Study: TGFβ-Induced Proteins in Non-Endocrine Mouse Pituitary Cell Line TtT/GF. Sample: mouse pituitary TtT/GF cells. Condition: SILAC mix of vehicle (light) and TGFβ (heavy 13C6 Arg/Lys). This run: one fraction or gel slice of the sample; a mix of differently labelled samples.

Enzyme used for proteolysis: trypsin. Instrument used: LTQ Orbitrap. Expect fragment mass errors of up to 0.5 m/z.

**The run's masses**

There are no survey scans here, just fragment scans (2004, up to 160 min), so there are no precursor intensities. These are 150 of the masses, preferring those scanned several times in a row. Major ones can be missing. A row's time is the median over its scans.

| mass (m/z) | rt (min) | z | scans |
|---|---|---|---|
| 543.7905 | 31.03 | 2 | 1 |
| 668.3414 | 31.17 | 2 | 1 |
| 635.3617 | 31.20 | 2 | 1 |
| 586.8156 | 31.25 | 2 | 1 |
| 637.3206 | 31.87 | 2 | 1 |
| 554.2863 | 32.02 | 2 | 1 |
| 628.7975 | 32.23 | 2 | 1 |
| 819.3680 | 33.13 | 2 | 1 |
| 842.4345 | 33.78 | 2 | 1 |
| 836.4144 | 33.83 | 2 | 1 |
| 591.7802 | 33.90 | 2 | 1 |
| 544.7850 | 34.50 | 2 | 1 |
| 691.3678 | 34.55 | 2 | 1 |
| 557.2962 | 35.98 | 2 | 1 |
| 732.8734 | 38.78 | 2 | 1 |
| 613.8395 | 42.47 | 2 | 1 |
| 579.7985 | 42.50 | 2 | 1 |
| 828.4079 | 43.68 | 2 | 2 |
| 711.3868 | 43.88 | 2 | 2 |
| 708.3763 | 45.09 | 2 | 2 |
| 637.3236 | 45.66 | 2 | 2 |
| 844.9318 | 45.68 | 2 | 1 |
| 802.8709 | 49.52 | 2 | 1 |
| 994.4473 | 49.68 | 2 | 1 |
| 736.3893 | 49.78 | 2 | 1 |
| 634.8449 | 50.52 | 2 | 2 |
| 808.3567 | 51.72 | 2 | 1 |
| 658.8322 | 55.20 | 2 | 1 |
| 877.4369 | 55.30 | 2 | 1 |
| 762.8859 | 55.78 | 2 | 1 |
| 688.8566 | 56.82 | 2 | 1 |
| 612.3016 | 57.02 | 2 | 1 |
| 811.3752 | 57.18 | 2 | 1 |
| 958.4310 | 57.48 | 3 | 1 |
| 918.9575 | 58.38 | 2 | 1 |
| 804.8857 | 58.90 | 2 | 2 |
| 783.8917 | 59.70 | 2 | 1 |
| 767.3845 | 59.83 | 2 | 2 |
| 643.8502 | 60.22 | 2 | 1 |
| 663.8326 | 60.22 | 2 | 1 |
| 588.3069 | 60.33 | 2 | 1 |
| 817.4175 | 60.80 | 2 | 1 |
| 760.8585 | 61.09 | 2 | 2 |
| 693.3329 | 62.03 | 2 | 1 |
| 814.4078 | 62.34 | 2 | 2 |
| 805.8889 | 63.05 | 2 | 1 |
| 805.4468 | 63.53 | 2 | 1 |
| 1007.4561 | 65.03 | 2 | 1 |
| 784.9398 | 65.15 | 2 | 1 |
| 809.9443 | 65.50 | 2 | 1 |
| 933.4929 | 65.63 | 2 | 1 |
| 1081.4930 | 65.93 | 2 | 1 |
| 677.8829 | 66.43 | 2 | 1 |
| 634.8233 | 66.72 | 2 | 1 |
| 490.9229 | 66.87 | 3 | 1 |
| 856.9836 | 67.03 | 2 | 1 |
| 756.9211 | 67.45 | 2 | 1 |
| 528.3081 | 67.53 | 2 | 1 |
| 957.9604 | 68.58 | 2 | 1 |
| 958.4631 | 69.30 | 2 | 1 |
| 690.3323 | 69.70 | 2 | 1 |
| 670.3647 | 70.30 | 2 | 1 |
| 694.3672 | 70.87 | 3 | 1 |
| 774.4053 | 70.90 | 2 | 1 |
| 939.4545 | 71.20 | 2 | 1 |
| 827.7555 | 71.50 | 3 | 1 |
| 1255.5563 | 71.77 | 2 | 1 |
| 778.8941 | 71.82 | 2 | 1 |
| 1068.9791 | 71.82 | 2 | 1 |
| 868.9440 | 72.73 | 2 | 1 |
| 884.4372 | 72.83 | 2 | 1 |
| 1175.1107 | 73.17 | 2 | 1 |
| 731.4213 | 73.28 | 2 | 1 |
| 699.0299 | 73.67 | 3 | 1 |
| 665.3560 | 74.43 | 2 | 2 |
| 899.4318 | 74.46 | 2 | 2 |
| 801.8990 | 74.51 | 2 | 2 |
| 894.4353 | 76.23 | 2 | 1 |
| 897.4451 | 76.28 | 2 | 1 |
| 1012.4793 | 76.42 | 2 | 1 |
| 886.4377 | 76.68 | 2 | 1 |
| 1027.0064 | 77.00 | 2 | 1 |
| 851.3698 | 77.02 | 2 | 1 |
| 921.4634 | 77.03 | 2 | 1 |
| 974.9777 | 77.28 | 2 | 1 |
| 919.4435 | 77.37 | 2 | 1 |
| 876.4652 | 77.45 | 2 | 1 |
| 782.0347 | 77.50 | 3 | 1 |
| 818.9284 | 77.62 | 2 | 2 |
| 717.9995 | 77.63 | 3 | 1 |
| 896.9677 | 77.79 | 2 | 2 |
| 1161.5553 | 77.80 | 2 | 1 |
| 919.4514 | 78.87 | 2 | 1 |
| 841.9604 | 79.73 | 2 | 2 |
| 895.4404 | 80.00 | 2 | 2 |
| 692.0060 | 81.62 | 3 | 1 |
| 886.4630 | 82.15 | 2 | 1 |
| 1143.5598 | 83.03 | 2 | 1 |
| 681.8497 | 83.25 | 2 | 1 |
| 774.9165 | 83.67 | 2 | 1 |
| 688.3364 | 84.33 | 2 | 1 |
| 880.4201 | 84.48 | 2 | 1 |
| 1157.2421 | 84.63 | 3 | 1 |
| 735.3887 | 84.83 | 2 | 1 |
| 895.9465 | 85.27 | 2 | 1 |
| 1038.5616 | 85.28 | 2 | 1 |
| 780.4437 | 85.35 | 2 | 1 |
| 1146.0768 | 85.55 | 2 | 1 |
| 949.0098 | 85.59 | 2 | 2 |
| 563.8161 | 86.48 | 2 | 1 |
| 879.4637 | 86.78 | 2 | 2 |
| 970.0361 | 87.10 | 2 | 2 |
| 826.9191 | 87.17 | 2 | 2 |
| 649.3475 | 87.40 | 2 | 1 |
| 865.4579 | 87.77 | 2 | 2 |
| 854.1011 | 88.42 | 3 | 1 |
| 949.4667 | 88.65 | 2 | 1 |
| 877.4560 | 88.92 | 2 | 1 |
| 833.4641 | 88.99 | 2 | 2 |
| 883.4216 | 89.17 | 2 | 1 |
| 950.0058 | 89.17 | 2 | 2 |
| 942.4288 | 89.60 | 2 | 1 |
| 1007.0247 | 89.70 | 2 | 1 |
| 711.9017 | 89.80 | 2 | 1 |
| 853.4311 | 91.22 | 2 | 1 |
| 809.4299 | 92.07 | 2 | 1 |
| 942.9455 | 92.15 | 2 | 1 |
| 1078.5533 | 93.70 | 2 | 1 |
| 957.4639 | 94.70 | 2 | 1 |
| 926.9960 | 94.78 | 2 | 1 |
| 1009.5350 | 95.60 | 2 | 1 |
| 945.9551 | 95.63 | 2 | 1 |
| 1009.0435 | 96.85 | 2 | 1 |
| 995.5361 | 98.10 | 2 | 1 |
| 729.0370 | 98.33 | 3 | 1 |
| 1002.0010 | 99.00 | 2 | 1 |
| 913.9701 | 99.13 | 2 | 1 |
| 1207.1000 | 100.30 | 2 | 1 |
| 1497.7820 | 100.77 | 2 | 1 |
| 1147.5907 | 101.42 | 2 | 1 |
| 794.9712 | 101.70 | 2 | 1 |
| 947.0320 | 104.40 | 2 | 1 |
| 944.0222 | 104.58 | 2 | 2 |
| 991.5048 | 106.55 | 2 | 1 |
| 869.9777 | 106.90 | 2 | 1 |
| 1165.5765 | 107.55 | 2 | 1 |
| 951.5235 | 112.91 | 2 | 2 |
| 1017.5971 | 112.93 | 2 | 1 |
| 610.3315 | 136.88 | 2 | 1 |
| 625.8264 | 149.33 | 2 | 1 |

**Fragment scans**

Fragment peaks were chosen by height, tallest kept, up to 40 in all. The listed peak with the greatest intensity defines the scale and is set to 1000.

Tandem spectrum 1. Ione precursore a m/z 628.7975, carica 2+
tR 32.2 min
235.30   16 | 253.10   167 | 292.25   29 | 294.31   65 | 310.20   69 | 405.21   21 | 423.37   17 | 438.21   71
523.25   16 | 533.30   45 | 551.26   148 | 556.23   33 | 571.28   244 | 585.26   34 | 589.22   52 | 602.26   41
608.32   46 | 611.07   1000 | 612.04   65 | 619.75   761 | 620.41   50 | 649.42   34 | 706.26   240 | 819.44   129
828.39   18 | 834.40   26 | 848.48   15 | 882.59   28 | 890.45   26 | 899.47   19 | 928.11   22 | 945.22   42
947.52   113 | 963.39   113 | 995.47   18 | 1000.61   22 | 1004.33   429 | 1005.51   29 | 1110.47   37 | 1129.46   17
Interpretation: DHGGALGPEEFK - 0.99
Annotation: 253.10 = b2 | 292.25 = b3-H2O | 294.31 = y2 | 310.20 = b3 | 405.21 = y3-H2O | 438.21 = b5 | 533.30 = b6-H2O | 551.26 = b6 | 571.28 = y11++ | 608.32 = b7 | 619.75 = parent-H2O++ | 649.42 = y5 | 706.26 = y6 | 819.44 = y7 | 834.40 = b9 | 890.45 = y8 | 947.52 = y9 | 963.39 = b10 | 1004.33 = y10 | 1005.51 = y10 13C | 1110.47 = b11

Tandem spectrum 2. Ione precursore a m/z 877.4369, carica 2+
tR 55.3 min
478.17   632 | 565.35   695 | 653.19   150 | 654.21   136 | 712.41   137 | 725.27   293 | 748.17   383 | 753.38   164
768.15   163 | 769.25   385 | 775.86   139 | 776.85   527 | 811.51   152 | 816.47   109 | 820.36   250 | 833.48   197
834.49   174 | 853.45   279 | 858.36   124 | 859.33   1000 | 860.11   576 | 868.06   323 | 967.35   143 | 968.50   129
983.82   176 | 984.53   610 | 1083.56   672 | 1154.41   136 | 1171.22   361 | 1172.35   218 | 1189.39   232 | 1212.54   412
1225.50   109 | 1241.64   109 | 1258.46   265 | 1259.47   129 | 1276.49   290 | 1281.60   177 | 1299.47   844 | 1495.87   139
Interpretation: NSGPVSEVNTGFSPEVK(+6.02) - 0.99
Annotation: 478.17 = y4 | 565.35 = y5 | 653.19 = b7-H2O | 712.41 = y6 | 748.17 = y14++ | 753.38 = b8-NH3 | 769.25 = y7 | 776.85 = y15++ | 811.51 = y16-H2O++ | 820.36 = y16++ | 853.45 = y8-NH3 | 868.06 = parent-H2O++ | 967.35 = b10-H2O or y9-NH3 | 984.53 = y9 | 1083.56 = y10 | 1189.39 = b12 | 1212.54 = y11 | 1258.46 = b13-H2O | 1276.49 = b13 | 1281.60 = y12-H2O | 1299.47 = y12 | 1495.87 = y14

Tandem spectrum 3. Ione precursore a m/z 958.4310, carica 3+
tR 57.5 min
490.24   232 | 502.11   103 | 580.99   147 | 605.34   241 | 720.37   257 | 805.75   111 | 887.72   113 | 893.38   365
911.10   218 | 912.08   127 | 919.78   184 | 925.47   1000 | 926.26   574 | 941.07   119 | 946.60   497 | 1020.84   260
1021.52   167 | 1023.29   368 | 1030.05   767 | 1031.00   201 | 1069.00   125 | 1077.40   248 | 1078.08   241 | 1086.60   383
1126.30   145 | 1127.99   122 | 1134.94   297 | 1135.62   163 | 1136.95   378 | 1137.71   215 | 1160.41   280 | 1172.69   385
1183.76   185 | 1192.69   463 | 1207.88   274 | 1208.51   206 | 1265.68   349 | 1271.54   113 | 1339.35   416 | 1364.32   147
Interpretation: VPFDAATLHTSTAMAAQHGMDDDGTGQK - 0.99
Annotation: 490.24 = y5 | 580.99 = y11++ | 605.34 = y6 | 720.37 = y7 | 805.75 = y24+++ | 893.38 = y26+++ | 911.10 = y18++ | 925.47 = y27+++ | 1023.29 = y10 | 1030.05 = y20++ | 1077.40 = b21++ or y21-H2O++ | 1086.60 = y21++ | 1127.99 = y22-H2O++ | 1134.94 = b22++ | 1136.95 = y22++ | 1160.41 = y11 | 1172.69 = y23++ | 1183.76 = b23-H2O++ | 1192.69 = b23++ | 1207.88 = y24++ | 1265.68 = y25++ | 1271.54 = b25++ or y12-NH3 | 1339.35 = y26++ | 1364.32 = b27++

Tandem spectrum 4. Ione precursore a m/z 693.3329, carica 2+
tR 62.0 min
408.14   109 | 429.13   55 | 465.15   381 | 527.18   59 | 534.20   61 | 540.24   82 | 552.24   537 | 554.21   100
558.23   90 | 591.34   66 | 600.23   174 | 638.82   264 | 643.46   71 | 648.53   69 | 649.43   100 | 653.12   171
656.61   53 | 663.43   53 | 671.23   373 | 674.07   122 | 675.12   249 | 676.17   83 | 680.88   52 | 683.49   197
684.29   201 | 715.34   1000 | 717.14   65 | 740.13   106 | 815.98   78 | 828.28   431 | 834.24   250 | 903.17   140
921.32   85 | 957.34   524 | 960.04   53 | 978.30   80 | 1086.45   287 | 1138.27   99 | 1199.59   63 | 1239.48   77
Interpretation: VSLEEIYSGC(+57.02)TK - 0.99
Annotation: 408.14 = y3 | 429.13 = b4 | 465.15 = y4 | 534.20 = y5-H2O | 540.24 = b5-H2O | 552.24 = y5 | 558.23 = b5 | 591.34 = y10-H2O++ | 600.23 = y10++ | 671.23 = b6 | 684.29 = parent-H2O++ | 715.34 = y6 | 828.28 = y7 | 834.24 = b7 | 921.32 = b8 | 957.34 = y8 | 978.30 = b9 | 1086.45 = y9 | 1138.27 = b10 | 1199.59 = y10 | 1239.48 = b11

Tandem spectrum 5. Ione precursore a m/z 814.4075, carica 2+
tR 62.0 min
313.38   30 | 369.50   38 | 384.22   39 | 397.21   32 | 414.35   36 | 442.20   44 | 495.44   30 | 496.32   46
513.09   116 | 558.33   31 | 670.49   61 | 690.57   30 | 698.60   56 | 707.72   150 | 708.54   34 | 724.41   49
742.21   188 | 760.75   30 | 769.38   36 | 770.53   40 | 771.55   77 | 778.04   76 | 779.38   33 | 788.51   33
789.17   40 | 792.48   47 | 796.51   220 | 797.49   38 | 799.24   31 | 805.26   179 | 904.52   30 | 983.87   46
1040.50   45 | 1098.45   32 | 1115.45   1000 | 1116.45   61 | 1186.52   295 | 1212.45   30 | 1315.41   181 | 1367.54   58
Interpretation: VNVEAPNVNMEGLGGK - 0.90
Annotation: 442.20 = b4 | 513.09 = b5 | 558.33 = y11++ | 707.72 = y14++ | 724.41 = b7 | 1040.50 = a10 | 1098.45 = y11-NH3 | 1115.45 = y11 | 1116.45 = y11 13C | 1186.52 = y12 | 1315.41 = y13 | 1367.54 = b13

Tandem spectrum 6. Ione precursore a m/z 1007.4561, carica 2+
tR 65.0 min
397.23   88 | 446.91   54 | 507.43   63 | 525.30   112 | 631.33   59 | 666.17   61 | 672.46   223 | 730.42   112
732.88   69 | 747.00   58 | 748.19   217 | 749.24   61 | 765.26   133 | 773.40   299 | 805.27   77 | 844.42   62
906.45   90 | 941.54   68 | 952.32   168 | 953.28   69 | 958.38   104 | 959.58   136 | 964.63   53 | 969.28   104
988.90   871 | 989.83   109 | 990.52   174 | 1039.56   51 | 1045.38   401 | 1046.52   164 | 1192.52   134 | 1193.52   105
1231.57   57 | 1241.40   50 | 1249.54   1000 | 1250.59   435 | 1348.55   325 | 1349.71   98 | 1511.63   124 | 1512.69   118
Interpretation: MAGNEYVGFSNATFQSER(+6.02) - 0.99
Annotation: 397.23 = y3 | 525.30 = y4 | 666.17 = b6 | 672.46 = y5 | 748.19 = b7-NH3 | 749.24 = b7-NH3 13C | 765.26 = b7 | 773.40 = y6 | 805.27 = b8-NH3 | 844.42 = y7 | 906.45 = y16++ | 952.32 = b9-NH3 | 953.28 = b9-NH3 13C | 958.38 = y8 | 969.28 = b9 | 1039.56 = b10-NH3 | 1045.38 = y9 | 1046.52 = y9 13C | 1192.52 = y10 | 1193.52 = y10 13C | 1231.57 = y11-H2O | 1241.40 = b12 | 1249.54 = y11 | 1250.59 = y11 13C | 1348.55 = y12 | 1349.71 = y12 13C | 1511.63 = y13 | 1512.69 = y13 13C

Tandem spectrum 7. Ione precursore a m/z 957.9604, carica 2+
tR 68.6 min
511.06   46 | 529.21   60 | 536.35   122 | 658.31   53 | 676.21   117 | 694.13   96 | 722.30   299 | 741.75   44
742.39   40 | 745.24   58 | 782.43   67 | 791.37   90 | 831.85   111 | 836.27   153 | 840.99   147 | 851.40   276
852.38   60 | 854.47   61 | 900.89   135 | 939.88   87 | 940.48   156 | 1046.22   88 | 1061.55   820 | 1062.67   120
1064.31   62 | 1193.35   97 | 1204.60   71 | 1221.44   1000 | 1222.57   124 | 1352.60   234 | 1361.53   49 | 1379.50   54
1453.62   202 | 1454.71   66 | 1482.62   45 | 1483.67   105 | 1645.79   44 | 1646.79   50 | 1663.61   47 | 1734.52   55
Interpretation: FSVQTMC(+57.02)PIEGEGNIAR(+6.02) - 0.99
Annotation: 536.35 = y5 | 676.21 = b6-H2O | 694.13 = b6 | 722.30 = y7 | 782.43 = y14-H2O++ | 791.37 = y14++ | 831.85 = y15-H2O++ | 836.27 = b7-H2O | 840.99 = y15++ | 851.40 = y8 | 852.38 = y8 13C | 854.47 = b7 | 1046.22 = b9-H2O | 1061.55 = y10 | 1062.67 = y10 13C | 1064.31 = b9 | 1193.35 = b10 | 1204.60 = y11-NH3 | 1221.44 = y11 | 1222.57 = y11 13C | 1352.60 = y12 | 1361.53 = b12-H2O | 1379.50 = b12 | 1453.62 = y13 | 1454.71 = y13 13C | 1645.79 = b15-H2O | 1646.79 = b15-NH3 | 1663.61 = b15 | 1734.52 = b16

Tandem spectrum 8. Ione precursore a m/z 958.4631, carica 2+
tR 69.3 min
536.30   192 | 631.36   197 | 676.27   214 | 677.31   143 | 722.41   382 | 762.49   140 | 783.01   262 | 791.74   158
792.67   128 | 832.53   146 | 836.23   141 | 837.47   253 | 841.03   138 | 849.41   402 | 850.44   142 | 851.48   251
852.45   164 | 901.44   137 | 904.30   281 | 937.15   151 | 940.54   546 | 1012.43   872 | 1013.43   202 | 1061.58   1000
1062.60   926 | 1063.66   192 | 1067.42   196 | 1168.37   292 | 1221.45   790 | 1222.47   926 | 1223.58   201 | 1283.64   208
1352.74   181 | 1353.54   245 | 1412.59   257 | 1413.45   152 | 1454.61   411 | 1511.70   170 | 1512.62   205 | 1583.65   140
Interpretation: LQYVEDGVYSMQVASAR - 0.99
Annotation: 631.36 = y6 | 762.49 = y7 | 849.41 = y8 | 850.44 = y8 13C | 904.30 = b8 | 1012.43 = y9 | 1013.43 = y9 13C | 1067.42 = b9 | 1283.64 = y12 | 1412.59 = y13 | 1413.45 = y13 13C | 1511.70 = y14 | 1512.62 = b13 | 1583.65 = b14

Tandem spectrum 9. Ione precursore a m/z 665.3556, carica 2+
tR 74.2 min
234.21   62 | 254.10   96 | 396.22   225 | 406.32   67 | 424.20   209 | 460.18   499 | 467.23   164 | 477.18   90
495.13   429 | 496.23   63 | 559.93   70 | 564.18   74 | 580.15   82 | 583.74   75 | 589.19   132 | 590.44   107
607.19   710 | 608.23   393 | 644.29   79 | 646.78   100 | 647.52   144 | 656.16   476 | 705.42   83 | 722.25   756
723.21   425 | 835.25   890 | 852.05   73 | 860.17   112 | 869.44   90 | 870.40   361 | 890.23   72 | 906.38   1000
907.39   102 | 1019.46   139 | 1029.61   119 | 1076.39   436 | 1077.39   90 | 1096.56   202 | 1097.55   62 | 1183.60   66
Interpretation: GPVGLAIDFPESK - 0.99
Annotation: 234.21 = y2 | 254.10 = b3 | 396.22 = a5 | 406.32 = b5-H2O | 424.20 = b5 | 460.18 = y4 | 467.23 = a6 | 477.18 = b6-H2O | 495.13 = b6 | 496.23 = b6 13C | 589.19 = y5-H2O | 607.19 = y5 | 656.16 = parent-H2O++ | 722.25 = y6 | 723.21 = y6 13C | 835.25 = y7 | 870.40 = b9 | 906.38 = y8 | 907.39 = y8 13C | 1019.46 = y9 | 1076.39 = y10 | 1077.39 = y10 13C | 1096.56 = b11 | 1097.55 = b11 13C | 1183.60 = b12

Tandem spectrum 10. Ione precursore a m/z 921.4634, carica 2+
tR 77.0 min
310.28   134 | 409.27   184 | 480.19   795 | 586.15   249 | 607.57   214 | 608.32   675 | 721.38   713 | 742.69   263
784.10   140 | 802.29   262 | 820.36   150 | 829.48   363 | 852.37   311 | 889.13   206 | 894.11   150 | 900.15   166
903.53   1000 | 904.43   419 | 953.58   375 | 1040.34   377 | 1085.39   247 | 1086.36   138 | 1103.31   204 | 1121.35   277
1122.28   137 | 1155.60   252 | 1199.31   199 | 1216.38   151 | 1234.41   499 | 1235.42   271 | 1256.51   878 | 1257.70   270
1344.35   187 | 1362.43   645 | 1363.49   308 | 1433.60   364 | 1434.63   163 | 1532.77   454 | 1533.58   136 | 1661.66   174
Interpretation: ALC(+57.02)QITDSTMLQAVER(+6.02) - 0.99
Annotation: 310.28 = y2 | 409.27 = y3 | 480.19 = y4 | 586.15 = b5 | 608.32 = y5 | 721.38 = y6 | 784.10 = b7-H2O | 802.29 = b7 | 820.36 = y14-H2O++ | 829.48 = y14++ | 852.37 = y7 | 889.13 = b8 | 953.58 = y8 | 1040.34 = y9 | 1103.31 = b10-H2O | 1121.35 = b10 | 1122.28 = b10 13C | 1155.60 = y10 | 1216.38 = b11-H2O | 1234.41 = b11 | 1235.42 = b11 13C | 1256.51 = y11 | 1257.70 = y11 13C | 1344.35 = b12-H2O | 1362.43 = b12 | 1363.49 = b12 13C | 1433.60 = b13 | 1434.63 = b13 13C | 1532.77 = b14 | 1533.58 = b14 13C | 1661.66 = b15

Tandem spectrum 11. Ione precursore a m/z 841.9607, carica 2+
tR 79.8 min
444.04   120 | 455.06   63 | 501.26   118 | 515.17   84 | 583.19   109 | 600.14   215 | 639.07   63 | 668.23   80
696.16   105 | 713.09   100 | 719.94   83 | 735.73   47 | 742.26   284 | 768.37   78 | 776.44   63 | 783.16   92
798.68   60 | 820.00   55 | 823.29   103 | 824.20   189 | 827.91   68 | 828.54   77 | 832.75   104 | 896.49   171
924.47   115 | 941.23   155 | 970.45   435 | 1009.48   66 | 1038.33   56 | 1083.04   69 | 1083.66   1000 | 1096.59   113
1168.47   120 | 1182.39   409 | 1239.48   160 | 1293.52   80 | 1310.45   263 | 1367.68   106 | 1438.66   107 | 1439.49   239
Interpretation: MIAGQVLDINLAAEPK - 0.99
Annotation: 444.04 = y4 | 501.26 = b5 | 515.17 = y5 | 583.19 = b6-NH3 | 600.14 = b6 | 696.16 = b7-NH3 | 713.09 = b7 | 719.94 = y14++ | 742.26 = y7 | 776.44 = y15++ | 832.75 = parent-H2O++ | 924.47 = b9-NH3 | 941.23 = b9 | 970.45 = y9 | 1038.33 = b10-NH3 | 1083.66 = y10 | 1168.47 = b11 | 1182.39 = y11 | 1239.48 = b12 | 1310.45 = b13 or y12 | 1367.68 = y13 | 1438.66 = y14 | 1439.49 = b14

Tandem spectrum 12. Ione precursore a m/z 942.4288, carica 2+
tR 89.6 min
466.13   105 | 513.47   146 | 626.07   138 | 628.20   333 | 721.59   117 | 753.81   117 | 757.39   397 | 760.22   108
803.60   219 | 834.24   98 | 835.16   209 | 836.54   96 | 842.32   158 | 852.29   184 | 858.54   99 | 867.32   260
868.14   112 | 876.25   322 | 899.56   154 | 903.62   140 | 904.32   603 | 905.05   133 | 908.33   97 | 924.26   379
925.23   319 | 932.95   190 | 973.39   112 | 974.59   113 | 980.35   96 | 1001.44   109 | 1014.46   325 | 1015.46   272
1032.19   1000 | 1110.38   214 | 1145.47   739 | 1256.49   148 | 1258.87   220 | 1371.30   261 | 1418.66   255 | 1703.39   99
Interpretation: YGMNC(+57.02)LIQFEDFANR(+6.02) - 0.99
Annotation: 466.13 = b4 | 626.07 = b5 | 628.20 = y5 | 757.39 = y6 | 834.24 = b7-H2O | 835.16 = b7-NH3 | 852.29 = b7 | 904.32 = y7 | 980.35 = b8 | 1032.19 = y8 | 1110.38 = b9-NH3 | 1145.47 = y9 | 1256.49 = b10 | 1371.30 = b11 | 1418.66 = y11

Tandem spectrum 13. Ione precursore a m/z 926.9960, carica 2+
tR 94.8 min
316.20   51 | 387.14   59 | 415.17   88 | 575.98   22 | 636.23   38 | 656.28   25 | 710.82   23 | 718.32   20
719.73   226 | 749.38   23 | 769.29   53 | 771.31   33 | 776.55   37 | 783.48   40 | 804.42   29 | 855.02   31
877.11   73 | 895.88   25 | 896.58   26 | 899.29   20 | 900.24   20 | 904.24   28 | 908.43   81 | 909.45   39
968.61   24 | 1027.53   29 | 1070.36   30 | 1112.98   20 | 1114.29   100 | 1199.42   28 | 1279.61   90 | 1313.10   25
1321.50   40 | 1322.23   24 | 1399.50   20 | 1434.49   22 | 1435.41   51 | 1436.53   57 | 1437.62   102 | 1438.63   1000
Interpretation: LMAVPNLSMLETVDSVK(+6.02) - 0.99
Annotation: 316.20 = b3 | 387.14 = a4 | 415.17 = b4 | 636.23 = y6-H2O | 719.73 = y13++ | 769.29 = y14++ | 783.48 = y7 | 896.58 = y8 | 1027.53 = y9 | 1070.36 = b10 | 1114.29 = y10 | 1199.42 = b11 | 1399.50 = b13 | 1438.63 = y13

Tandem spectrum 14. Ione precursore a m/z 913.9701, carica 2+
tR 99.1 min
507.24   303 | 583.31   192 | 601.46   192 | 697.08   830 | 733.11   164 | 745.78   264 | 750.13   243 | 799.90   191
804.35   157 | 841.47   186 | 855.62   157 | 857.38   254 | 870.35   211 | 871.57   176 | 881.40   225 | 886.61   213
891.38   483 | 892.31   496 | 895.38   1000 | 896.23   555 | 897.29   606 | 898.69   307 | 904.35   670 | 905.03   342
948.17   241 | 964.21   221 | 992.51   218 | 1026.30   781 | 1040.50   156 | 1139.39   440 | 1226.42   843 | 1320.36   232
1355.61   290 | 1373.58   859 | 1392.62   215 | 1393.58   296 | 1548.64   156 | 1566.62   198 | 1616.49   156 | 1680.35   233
Interpretation: LPSGVFSLEFQDFVNK - 0.99
Annotation: 507.24 = y4 | 583.31 = b6-H2O | 601.46 = b6 | 733.11 = y6-NH3 | 750.13 = y6 | 799.90 = y14-H2O++ | 857.38 = y15++ | 897.29 = y7 | 905.03 = parent-H2O++ | 1026.30 = y8 | 1139.39 = y9 | 1226.42 = y10 | 1320.36 = b12 | 1355.61 = y11-H2O | 1373.58 = y11 | 1548.64 = b14-H2O | 1566.62 = b14 | 1616.49 = y14

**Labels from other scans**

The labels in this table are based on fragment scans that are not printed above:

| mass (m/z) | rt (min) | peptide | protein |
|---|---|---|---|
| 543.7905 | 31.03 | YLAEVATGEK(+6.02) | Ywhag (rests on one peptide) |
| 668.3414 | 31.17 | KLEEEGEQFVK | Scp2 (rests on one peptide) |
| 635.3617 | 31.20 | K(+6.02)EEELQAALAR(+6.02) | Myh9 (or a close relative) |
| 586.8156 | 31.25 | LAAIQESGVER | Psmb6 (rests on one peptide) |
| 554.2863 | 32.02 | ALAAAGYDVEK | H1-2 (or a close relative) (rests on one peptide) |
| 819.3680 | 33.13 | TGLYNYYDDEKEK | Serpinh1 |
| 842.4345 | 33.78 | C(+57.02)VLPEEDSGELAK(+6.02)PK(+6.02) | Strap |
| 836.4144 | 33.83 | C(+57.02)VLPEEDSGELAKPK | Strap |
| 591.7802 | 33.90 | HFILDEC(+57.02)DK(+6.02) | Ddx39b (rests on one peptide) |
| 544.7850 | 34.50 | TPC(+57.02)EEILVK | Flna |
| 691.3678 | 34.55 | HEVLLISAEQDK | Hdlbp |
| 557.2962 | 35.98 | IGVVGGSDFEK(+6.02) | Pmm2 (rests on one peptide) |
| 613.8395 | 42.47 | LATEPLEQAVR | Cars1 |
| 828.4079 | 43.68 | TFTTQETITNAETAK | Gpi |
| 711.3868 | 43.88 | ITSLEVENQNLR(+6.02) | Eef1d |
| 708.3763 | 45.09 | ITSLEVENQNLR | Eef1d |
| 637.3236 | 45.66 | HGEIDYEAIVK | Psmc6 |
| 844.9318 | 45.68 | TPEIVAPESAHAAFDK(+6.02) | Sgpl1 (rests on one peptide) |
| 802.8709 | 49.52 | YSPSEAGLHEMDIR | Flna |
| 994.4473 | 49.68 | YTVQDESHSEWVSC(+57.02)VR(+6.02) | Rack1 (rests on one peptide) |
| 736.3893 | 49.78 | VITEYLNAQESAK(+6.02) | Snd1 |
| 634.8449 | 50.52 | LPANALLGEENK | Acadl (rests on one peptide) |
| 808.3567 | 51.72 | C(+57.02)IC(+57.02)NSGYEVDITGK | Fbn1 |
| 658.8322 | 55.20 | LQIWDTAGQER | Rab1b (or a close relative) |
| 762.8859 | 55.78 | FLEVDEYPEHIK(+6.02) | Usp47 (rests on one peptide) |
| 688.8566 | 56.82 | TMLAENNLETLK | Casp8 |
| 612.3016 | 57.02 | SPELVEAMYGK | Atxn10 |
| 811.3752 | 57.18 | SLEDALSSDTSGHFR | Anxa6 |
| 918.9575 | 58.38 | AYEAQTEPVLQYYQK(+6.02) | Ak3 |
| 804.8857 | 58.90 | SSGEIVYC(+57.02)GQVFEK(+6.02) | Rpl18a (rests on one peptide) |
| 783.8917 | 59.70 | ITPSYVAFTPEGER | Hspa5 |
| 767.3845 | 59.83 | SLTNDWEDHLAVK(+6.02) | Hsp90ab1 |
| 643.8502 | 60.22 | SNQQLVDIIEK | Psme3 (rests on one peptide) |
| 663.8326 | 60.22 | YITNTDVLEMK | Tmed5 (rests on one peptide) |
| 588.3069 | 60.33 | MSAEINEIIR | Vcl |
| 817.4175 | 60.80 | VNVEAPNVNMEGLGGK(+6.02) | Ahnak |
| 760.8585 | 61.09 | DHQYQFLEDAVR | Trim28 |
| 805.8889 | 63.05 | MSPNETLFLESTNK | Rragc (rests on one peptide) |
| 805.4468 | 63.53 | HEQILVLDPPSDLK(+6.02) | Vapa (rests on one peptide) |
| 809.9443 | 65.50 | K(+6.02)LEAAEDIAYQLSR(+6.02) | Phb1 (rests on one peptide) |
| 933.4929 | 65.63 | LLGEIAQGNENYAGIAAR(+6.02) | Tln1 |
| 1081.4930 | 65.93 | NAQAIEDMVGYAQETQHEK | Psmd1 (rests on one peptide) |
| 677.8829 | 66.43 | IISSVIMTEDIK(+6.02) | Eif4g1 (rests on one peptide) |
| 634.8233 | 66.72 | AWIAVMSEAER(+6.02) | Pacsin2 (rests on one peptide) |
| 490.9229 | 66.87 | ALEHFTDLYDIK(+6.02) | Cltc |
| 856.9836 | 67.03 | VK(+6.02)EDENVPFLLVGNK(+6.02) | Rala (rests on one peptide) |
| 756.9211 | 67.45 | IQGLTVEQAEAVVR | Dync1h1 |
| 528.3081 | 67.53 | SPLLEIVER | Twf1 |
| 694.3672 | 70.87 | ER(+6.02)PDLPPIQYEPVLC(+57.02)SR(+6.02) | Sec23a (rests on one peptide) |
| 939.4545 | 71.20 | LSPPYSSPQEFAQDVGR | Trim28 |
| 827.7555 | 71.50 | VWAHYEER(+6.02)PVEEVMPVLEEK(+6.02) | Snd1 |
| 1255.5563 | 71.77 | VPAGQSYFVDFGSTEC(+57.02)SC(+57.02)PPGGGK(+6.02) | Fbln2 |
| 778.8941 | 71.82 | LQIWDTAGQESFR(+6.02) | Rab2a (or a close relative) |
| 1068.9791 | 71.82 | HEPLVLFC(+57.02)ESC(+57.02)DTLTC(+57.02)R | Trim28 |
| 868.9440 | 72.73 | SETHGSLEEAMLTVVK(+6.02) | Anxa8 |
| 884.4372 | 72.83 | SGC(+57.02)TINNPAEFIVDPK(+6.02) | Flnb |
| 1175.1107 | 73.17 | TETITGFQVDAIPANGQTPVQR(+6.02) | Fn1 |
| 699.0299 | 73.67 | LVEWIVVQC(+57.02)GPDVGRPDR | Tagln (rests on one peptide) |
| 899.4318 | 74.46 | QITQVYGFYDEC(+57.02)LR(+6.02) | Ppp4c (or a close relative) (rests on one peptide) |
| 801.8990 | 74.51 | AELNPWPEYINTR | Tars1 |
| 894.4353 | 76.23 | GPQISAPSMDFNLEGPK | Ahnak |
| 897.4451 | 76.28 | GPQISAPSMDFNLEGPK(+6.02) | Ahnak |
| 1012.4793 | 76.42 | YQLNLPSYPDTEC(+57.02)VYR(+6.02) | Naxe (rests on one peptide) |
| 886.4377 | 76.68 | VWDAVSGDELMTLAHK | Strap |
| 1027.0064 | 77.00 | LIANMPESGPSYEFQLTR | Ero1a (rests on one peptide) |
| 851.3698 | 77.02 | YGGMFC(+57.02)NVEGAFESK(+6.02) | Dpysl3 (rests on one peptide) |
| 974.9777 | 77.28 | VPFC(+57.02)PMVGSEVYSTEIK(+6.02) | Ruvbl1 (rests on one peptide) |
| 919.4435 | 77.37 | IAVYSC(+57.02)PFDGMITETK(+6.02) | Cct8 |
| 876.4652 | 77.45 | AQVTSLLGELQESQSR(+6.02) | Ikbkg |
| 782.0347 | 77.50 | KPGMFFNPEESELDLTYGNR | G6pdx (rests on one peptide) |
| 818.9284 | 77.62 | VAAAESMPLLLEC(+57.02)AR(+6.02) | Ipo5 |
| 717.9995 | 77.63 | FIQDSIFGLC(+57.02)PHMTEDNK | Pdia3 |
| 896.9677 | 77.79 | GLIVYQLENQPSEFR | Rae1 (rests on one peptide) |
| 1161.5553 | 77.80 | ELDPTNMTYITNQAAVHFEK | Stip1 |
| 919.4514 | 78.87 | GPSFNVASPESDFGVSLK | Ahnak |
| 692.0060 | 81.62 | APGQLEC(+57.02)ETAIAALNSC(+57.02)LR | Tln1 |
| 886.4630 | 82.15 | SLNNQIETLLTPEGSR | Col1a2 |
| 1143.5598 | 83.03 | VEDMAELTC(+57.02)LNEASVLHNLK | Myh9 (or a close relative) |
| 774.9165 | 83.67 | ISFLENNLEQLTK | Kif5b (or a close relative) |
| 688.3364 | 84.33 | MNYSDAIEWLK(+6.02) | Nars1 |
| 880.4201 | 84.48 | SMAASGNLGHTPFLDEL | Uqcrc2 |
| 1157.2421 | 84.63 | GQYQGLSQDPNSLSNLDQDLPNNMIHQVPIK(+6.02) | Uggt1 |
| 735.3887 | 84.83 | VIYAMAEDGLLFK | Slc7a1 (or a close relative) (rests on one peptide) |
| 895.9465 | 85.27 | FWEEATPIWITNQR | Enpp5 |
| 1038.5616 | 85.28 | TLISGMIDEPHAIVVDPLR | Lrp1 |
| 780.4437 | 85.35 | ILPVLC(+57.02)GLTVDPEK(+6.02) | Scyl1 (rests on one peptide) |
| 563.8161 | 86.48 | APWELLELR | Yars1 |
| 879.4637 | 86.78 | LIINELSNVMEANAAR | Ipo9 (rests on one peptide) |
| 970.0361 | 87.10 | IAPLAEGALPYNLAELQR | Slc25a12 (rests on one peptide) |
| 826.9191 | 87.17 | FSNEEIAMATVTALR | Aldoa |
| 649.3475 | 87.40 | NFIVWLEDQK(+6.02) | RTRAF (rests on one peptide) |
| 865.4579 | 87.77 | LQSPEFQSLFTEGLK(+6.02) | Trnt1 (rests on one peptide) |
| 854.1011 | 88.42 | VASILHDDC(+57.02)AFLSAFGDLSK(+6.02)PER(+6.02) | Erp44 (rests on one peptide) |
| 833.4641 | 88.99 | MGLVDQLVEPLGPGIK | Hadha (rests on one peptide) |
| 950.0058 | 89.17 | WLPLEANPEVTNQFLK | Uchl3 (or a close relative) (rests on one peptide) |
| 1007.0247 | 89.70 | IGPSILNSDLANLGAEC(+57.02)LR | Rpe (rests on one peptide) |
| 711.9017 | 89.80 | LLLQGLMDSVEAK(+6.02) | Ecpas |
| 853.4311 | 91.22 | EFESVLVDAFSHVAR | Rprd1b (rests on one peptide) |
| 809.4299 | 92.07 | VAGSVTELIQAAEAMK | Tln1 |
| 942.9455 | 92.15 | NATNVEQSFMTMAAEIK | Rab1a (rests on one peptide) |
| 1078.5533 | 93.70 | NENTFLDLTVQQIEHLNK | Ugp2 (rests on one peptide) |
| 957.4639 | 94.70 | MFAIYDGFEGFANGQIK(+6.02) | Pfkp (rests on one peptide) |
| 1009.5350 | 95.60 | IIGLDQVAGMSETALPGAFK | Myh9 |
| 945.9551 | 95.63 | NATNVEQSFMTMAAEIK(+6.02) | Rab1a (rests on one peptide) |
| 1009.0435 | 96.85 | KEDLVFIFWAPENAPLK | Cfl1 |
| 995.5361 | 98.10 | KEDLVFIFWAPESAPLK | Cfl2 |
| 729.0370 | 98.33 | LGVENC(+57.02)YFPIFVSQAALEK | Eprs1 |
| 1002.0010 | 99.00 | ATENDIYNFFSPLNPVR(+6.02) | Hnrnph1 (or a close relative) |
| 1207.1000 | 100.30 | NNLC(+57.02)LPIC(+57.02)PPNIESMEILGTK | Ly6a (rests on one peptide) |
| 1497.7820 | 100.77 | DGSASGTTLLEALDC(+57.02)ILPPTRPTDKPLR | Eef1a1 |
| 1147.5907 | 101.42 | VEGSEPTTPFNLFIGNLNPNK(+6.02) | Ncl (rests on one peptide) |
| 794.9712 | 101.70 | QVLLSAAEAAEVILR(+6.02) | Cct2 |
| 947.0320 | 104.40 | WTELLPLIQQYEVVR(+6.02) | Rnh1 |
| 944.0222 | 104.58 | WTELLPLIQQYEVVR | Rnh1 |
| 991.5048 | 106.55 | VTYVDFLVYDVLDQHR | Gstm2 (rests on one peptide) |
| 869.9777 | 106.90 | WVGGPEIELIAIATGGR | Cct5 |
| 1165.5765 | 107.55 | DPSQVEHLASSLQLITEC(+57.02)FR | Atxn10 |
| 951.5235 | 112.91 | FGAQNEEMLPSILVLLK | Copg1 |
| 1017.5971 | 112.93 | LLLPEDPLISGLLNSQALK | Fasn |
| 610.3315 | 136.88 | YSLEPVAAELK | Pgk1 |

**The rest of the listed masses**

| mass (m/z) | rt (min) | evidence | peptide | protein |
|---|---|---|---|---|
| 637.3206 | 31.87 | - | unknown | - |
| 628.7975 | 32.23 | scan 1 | DHGGALGPEEFK | Actn4 |
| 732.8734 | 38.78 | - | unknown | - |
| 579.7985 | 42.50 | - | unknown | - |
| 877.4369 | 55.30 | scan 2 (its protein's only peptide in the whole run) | NSGPVSEVNTGFSPEVK(+6.02) | Srrm2 (rests on one peptide) |
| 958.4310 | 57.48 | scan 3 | VPFDAATLHTSTAMAAQHGMDDDGTGQK | Gsn |
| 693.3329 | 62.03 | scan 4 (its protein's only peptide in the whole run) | VSLEEIYSGC(+57.02)TK | Dnajb1 (or a close relative) (rests on one peptide) |
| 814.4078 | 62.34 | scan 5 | VNVEAPNVNMEGLGGK | Ahnak |
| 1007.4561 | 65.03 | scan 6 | MAGNEYVGFSNATFQSER(+6.02) | Gls |
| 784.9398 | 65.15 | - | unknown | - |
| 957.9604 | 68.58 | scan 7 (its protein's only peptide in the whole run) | FSVQTMC(+57.02)PIEGEGNIAR(+6.02) | Aimp2 (rests on one peptide) |
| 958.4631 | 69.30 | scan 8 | LQYVEDGVYSMQVASAR | Ckap4 |
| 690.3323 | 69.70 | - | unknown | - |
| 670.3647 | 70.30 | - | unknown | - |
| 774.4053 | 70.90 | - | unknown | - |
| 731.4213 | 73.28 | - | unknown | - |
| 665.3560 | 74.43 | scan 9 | GPVGLAIDFPESK | Lrp1 |
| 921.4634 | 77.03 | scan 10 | ALC(+57.02)QITDSTMLQAVER(+6.02) | Copg1 |
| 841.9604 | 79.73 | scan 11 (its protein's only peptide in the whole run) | MIAGQVLDINLAAEPK | Hnrnpc (rests on one peptide) |
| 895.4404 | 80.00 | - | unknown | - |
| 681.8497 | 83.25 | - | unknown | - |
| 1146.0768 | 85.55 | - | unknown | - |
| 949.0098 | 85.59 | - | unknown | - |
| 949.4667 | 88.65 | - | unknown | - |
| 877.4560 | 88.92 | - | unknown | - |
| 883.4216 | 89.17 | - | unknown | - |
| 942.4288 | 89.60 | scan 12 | YGMNC(+57.02)LIQFEDFANR(+6.02) | Me1 |
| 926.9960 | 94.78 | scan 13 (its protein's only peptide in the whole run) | LMAVPNLSMLETVDSVK(+6.02) | Plpbp (rests on one peptide) |
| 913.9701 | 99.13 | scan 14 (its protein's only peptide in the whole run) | LPSGVFSLEFQDFVNK | Map2k1 (rests on one peptide) |
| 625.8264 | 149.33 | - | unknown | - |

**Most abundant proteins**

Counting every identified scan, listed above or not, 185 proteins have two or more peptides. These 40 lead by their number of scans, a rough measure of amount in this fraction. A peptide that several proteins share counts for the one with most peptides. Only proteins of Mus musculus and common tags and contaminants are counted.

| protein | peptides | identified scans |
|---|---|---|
| Vimentin (Vim, P20152) | 6 | 90 |
| Actin, cytoplasmic 2 (Actg1, P63260) (or a close relative) | 4 | 65 |
| Endoplasmic reticulum chaperone BiP (Hspa5, P20029) | 7 | 34 |
| Annexin A2 (Anxa2, P07356) | 3 | 24 |
| Alpha-enolase (Eno1, P17182) | 3 | 23 |
| Fibronectin (Fn1, P11276) | 9 | 18 |
| Talin-1 (Tln1, P26039) | 9 | 17 |
| Heat shock cognate 71 kDa protein (Hspa8, P63017) | 3 | 17 |
| Plectin (Plec, Q9QXS1) | 10 | 16 |
| Filamin-A (Flna, Q8BTM8) | 6 | 15 |
| Myosin-9 (Myh9, Q8VDD5) | 8 | 14 |
| AHNAK nucleoprotein (Ahnak, E9Q616) | 7 | 11 |
| Ras GTPase-activating-like protein IQGAP1 (Iqgap1, Q9JKF1) | 6 | 11 |
| Elongation factor 1-delta (Eef1d, A0A0R4J1E2) | 2 | 11 |
| Filamin-B (Flnb, Q80X90) | 6 | 10 |
| Glucose-6-phosphate isomerase (Gpi, P06745) | 3 | 10 |
| Bifunctional glutamate/proline--tRNA ligase (Eprs1, Q8CGC7) | 6 | 9 |
| Gelsolin (Gsn, P13020) | 5 | 9 |
| Elongation factor 2 (Eef2, P58252) | 2 | 9 |
| 60 kDa heat shock protein, mitochondrial (Hspd1, P63038) | 3 | 8 |
| Elongation factor 1-alpha 1 (Eef1a1, P10126) | 2 | 8 |
| Endoplasmin (Hsp90b1, P08113) | 2 | 8 |
| Annexin A1 (Anxa1, P10107) | 2 | 8 |
| Cytoplasmic dynein 1 heavy chain 1 (Dync1h1, Q9JHU4) | 4 | 7 |
| Cofilin-1 (Cfl1, P18760) | 3 | 7 |
| Ribonuclease inhibitor (Rnh1, Q91VI7) | 3 | 7 |
| Vigilin (Hdlbp, Q8VDJ3) | 3 | 7 |
| Calnexin (Canx, P35564) | 2 | 7 |
| Staphylococcal nuclease domain-containing protein 1 (Snd1, Q78PY7) | 2 | 7 |
| Spectrin beta chain, non-erythrocytic 1 (Sptbn1, Q62261) | 6 | 6 |
| Collagen alpha-1(XII) chain (Col12a1, Q60847) | 4 | 6 |
| Protein disulfide-isomerase A3 (Pdia3, P27773) | 4 | 6 |
| Kinesin-1 heavy chain (Kif5b, Q61768) | 4 | 6 |
| Transitional endoplasmic reticulum ATPase (Vcp, Q01853) | 4 | 6 |
| Ataxin-10 (Atxn10, P28658) | 3 | 6 |
| Transcription intermediary factor 1-beta (Trim28, Q62318) | 3 | 6 |
| Aconitate hydratase, mitochondrial (Aco2, Q99KI0) | 3 | 6 |
| Annexin A8 (Anxa8, O35640) | 3 | 6 |
| Phosphoglycerate kinase 1 (Pgk1, P09411) | 2 | 6 |
| Ubiquitin carboxyl-terminal hydrolase isozyme L1 (Uchl1, Q9R0P9) | 2 | 6 |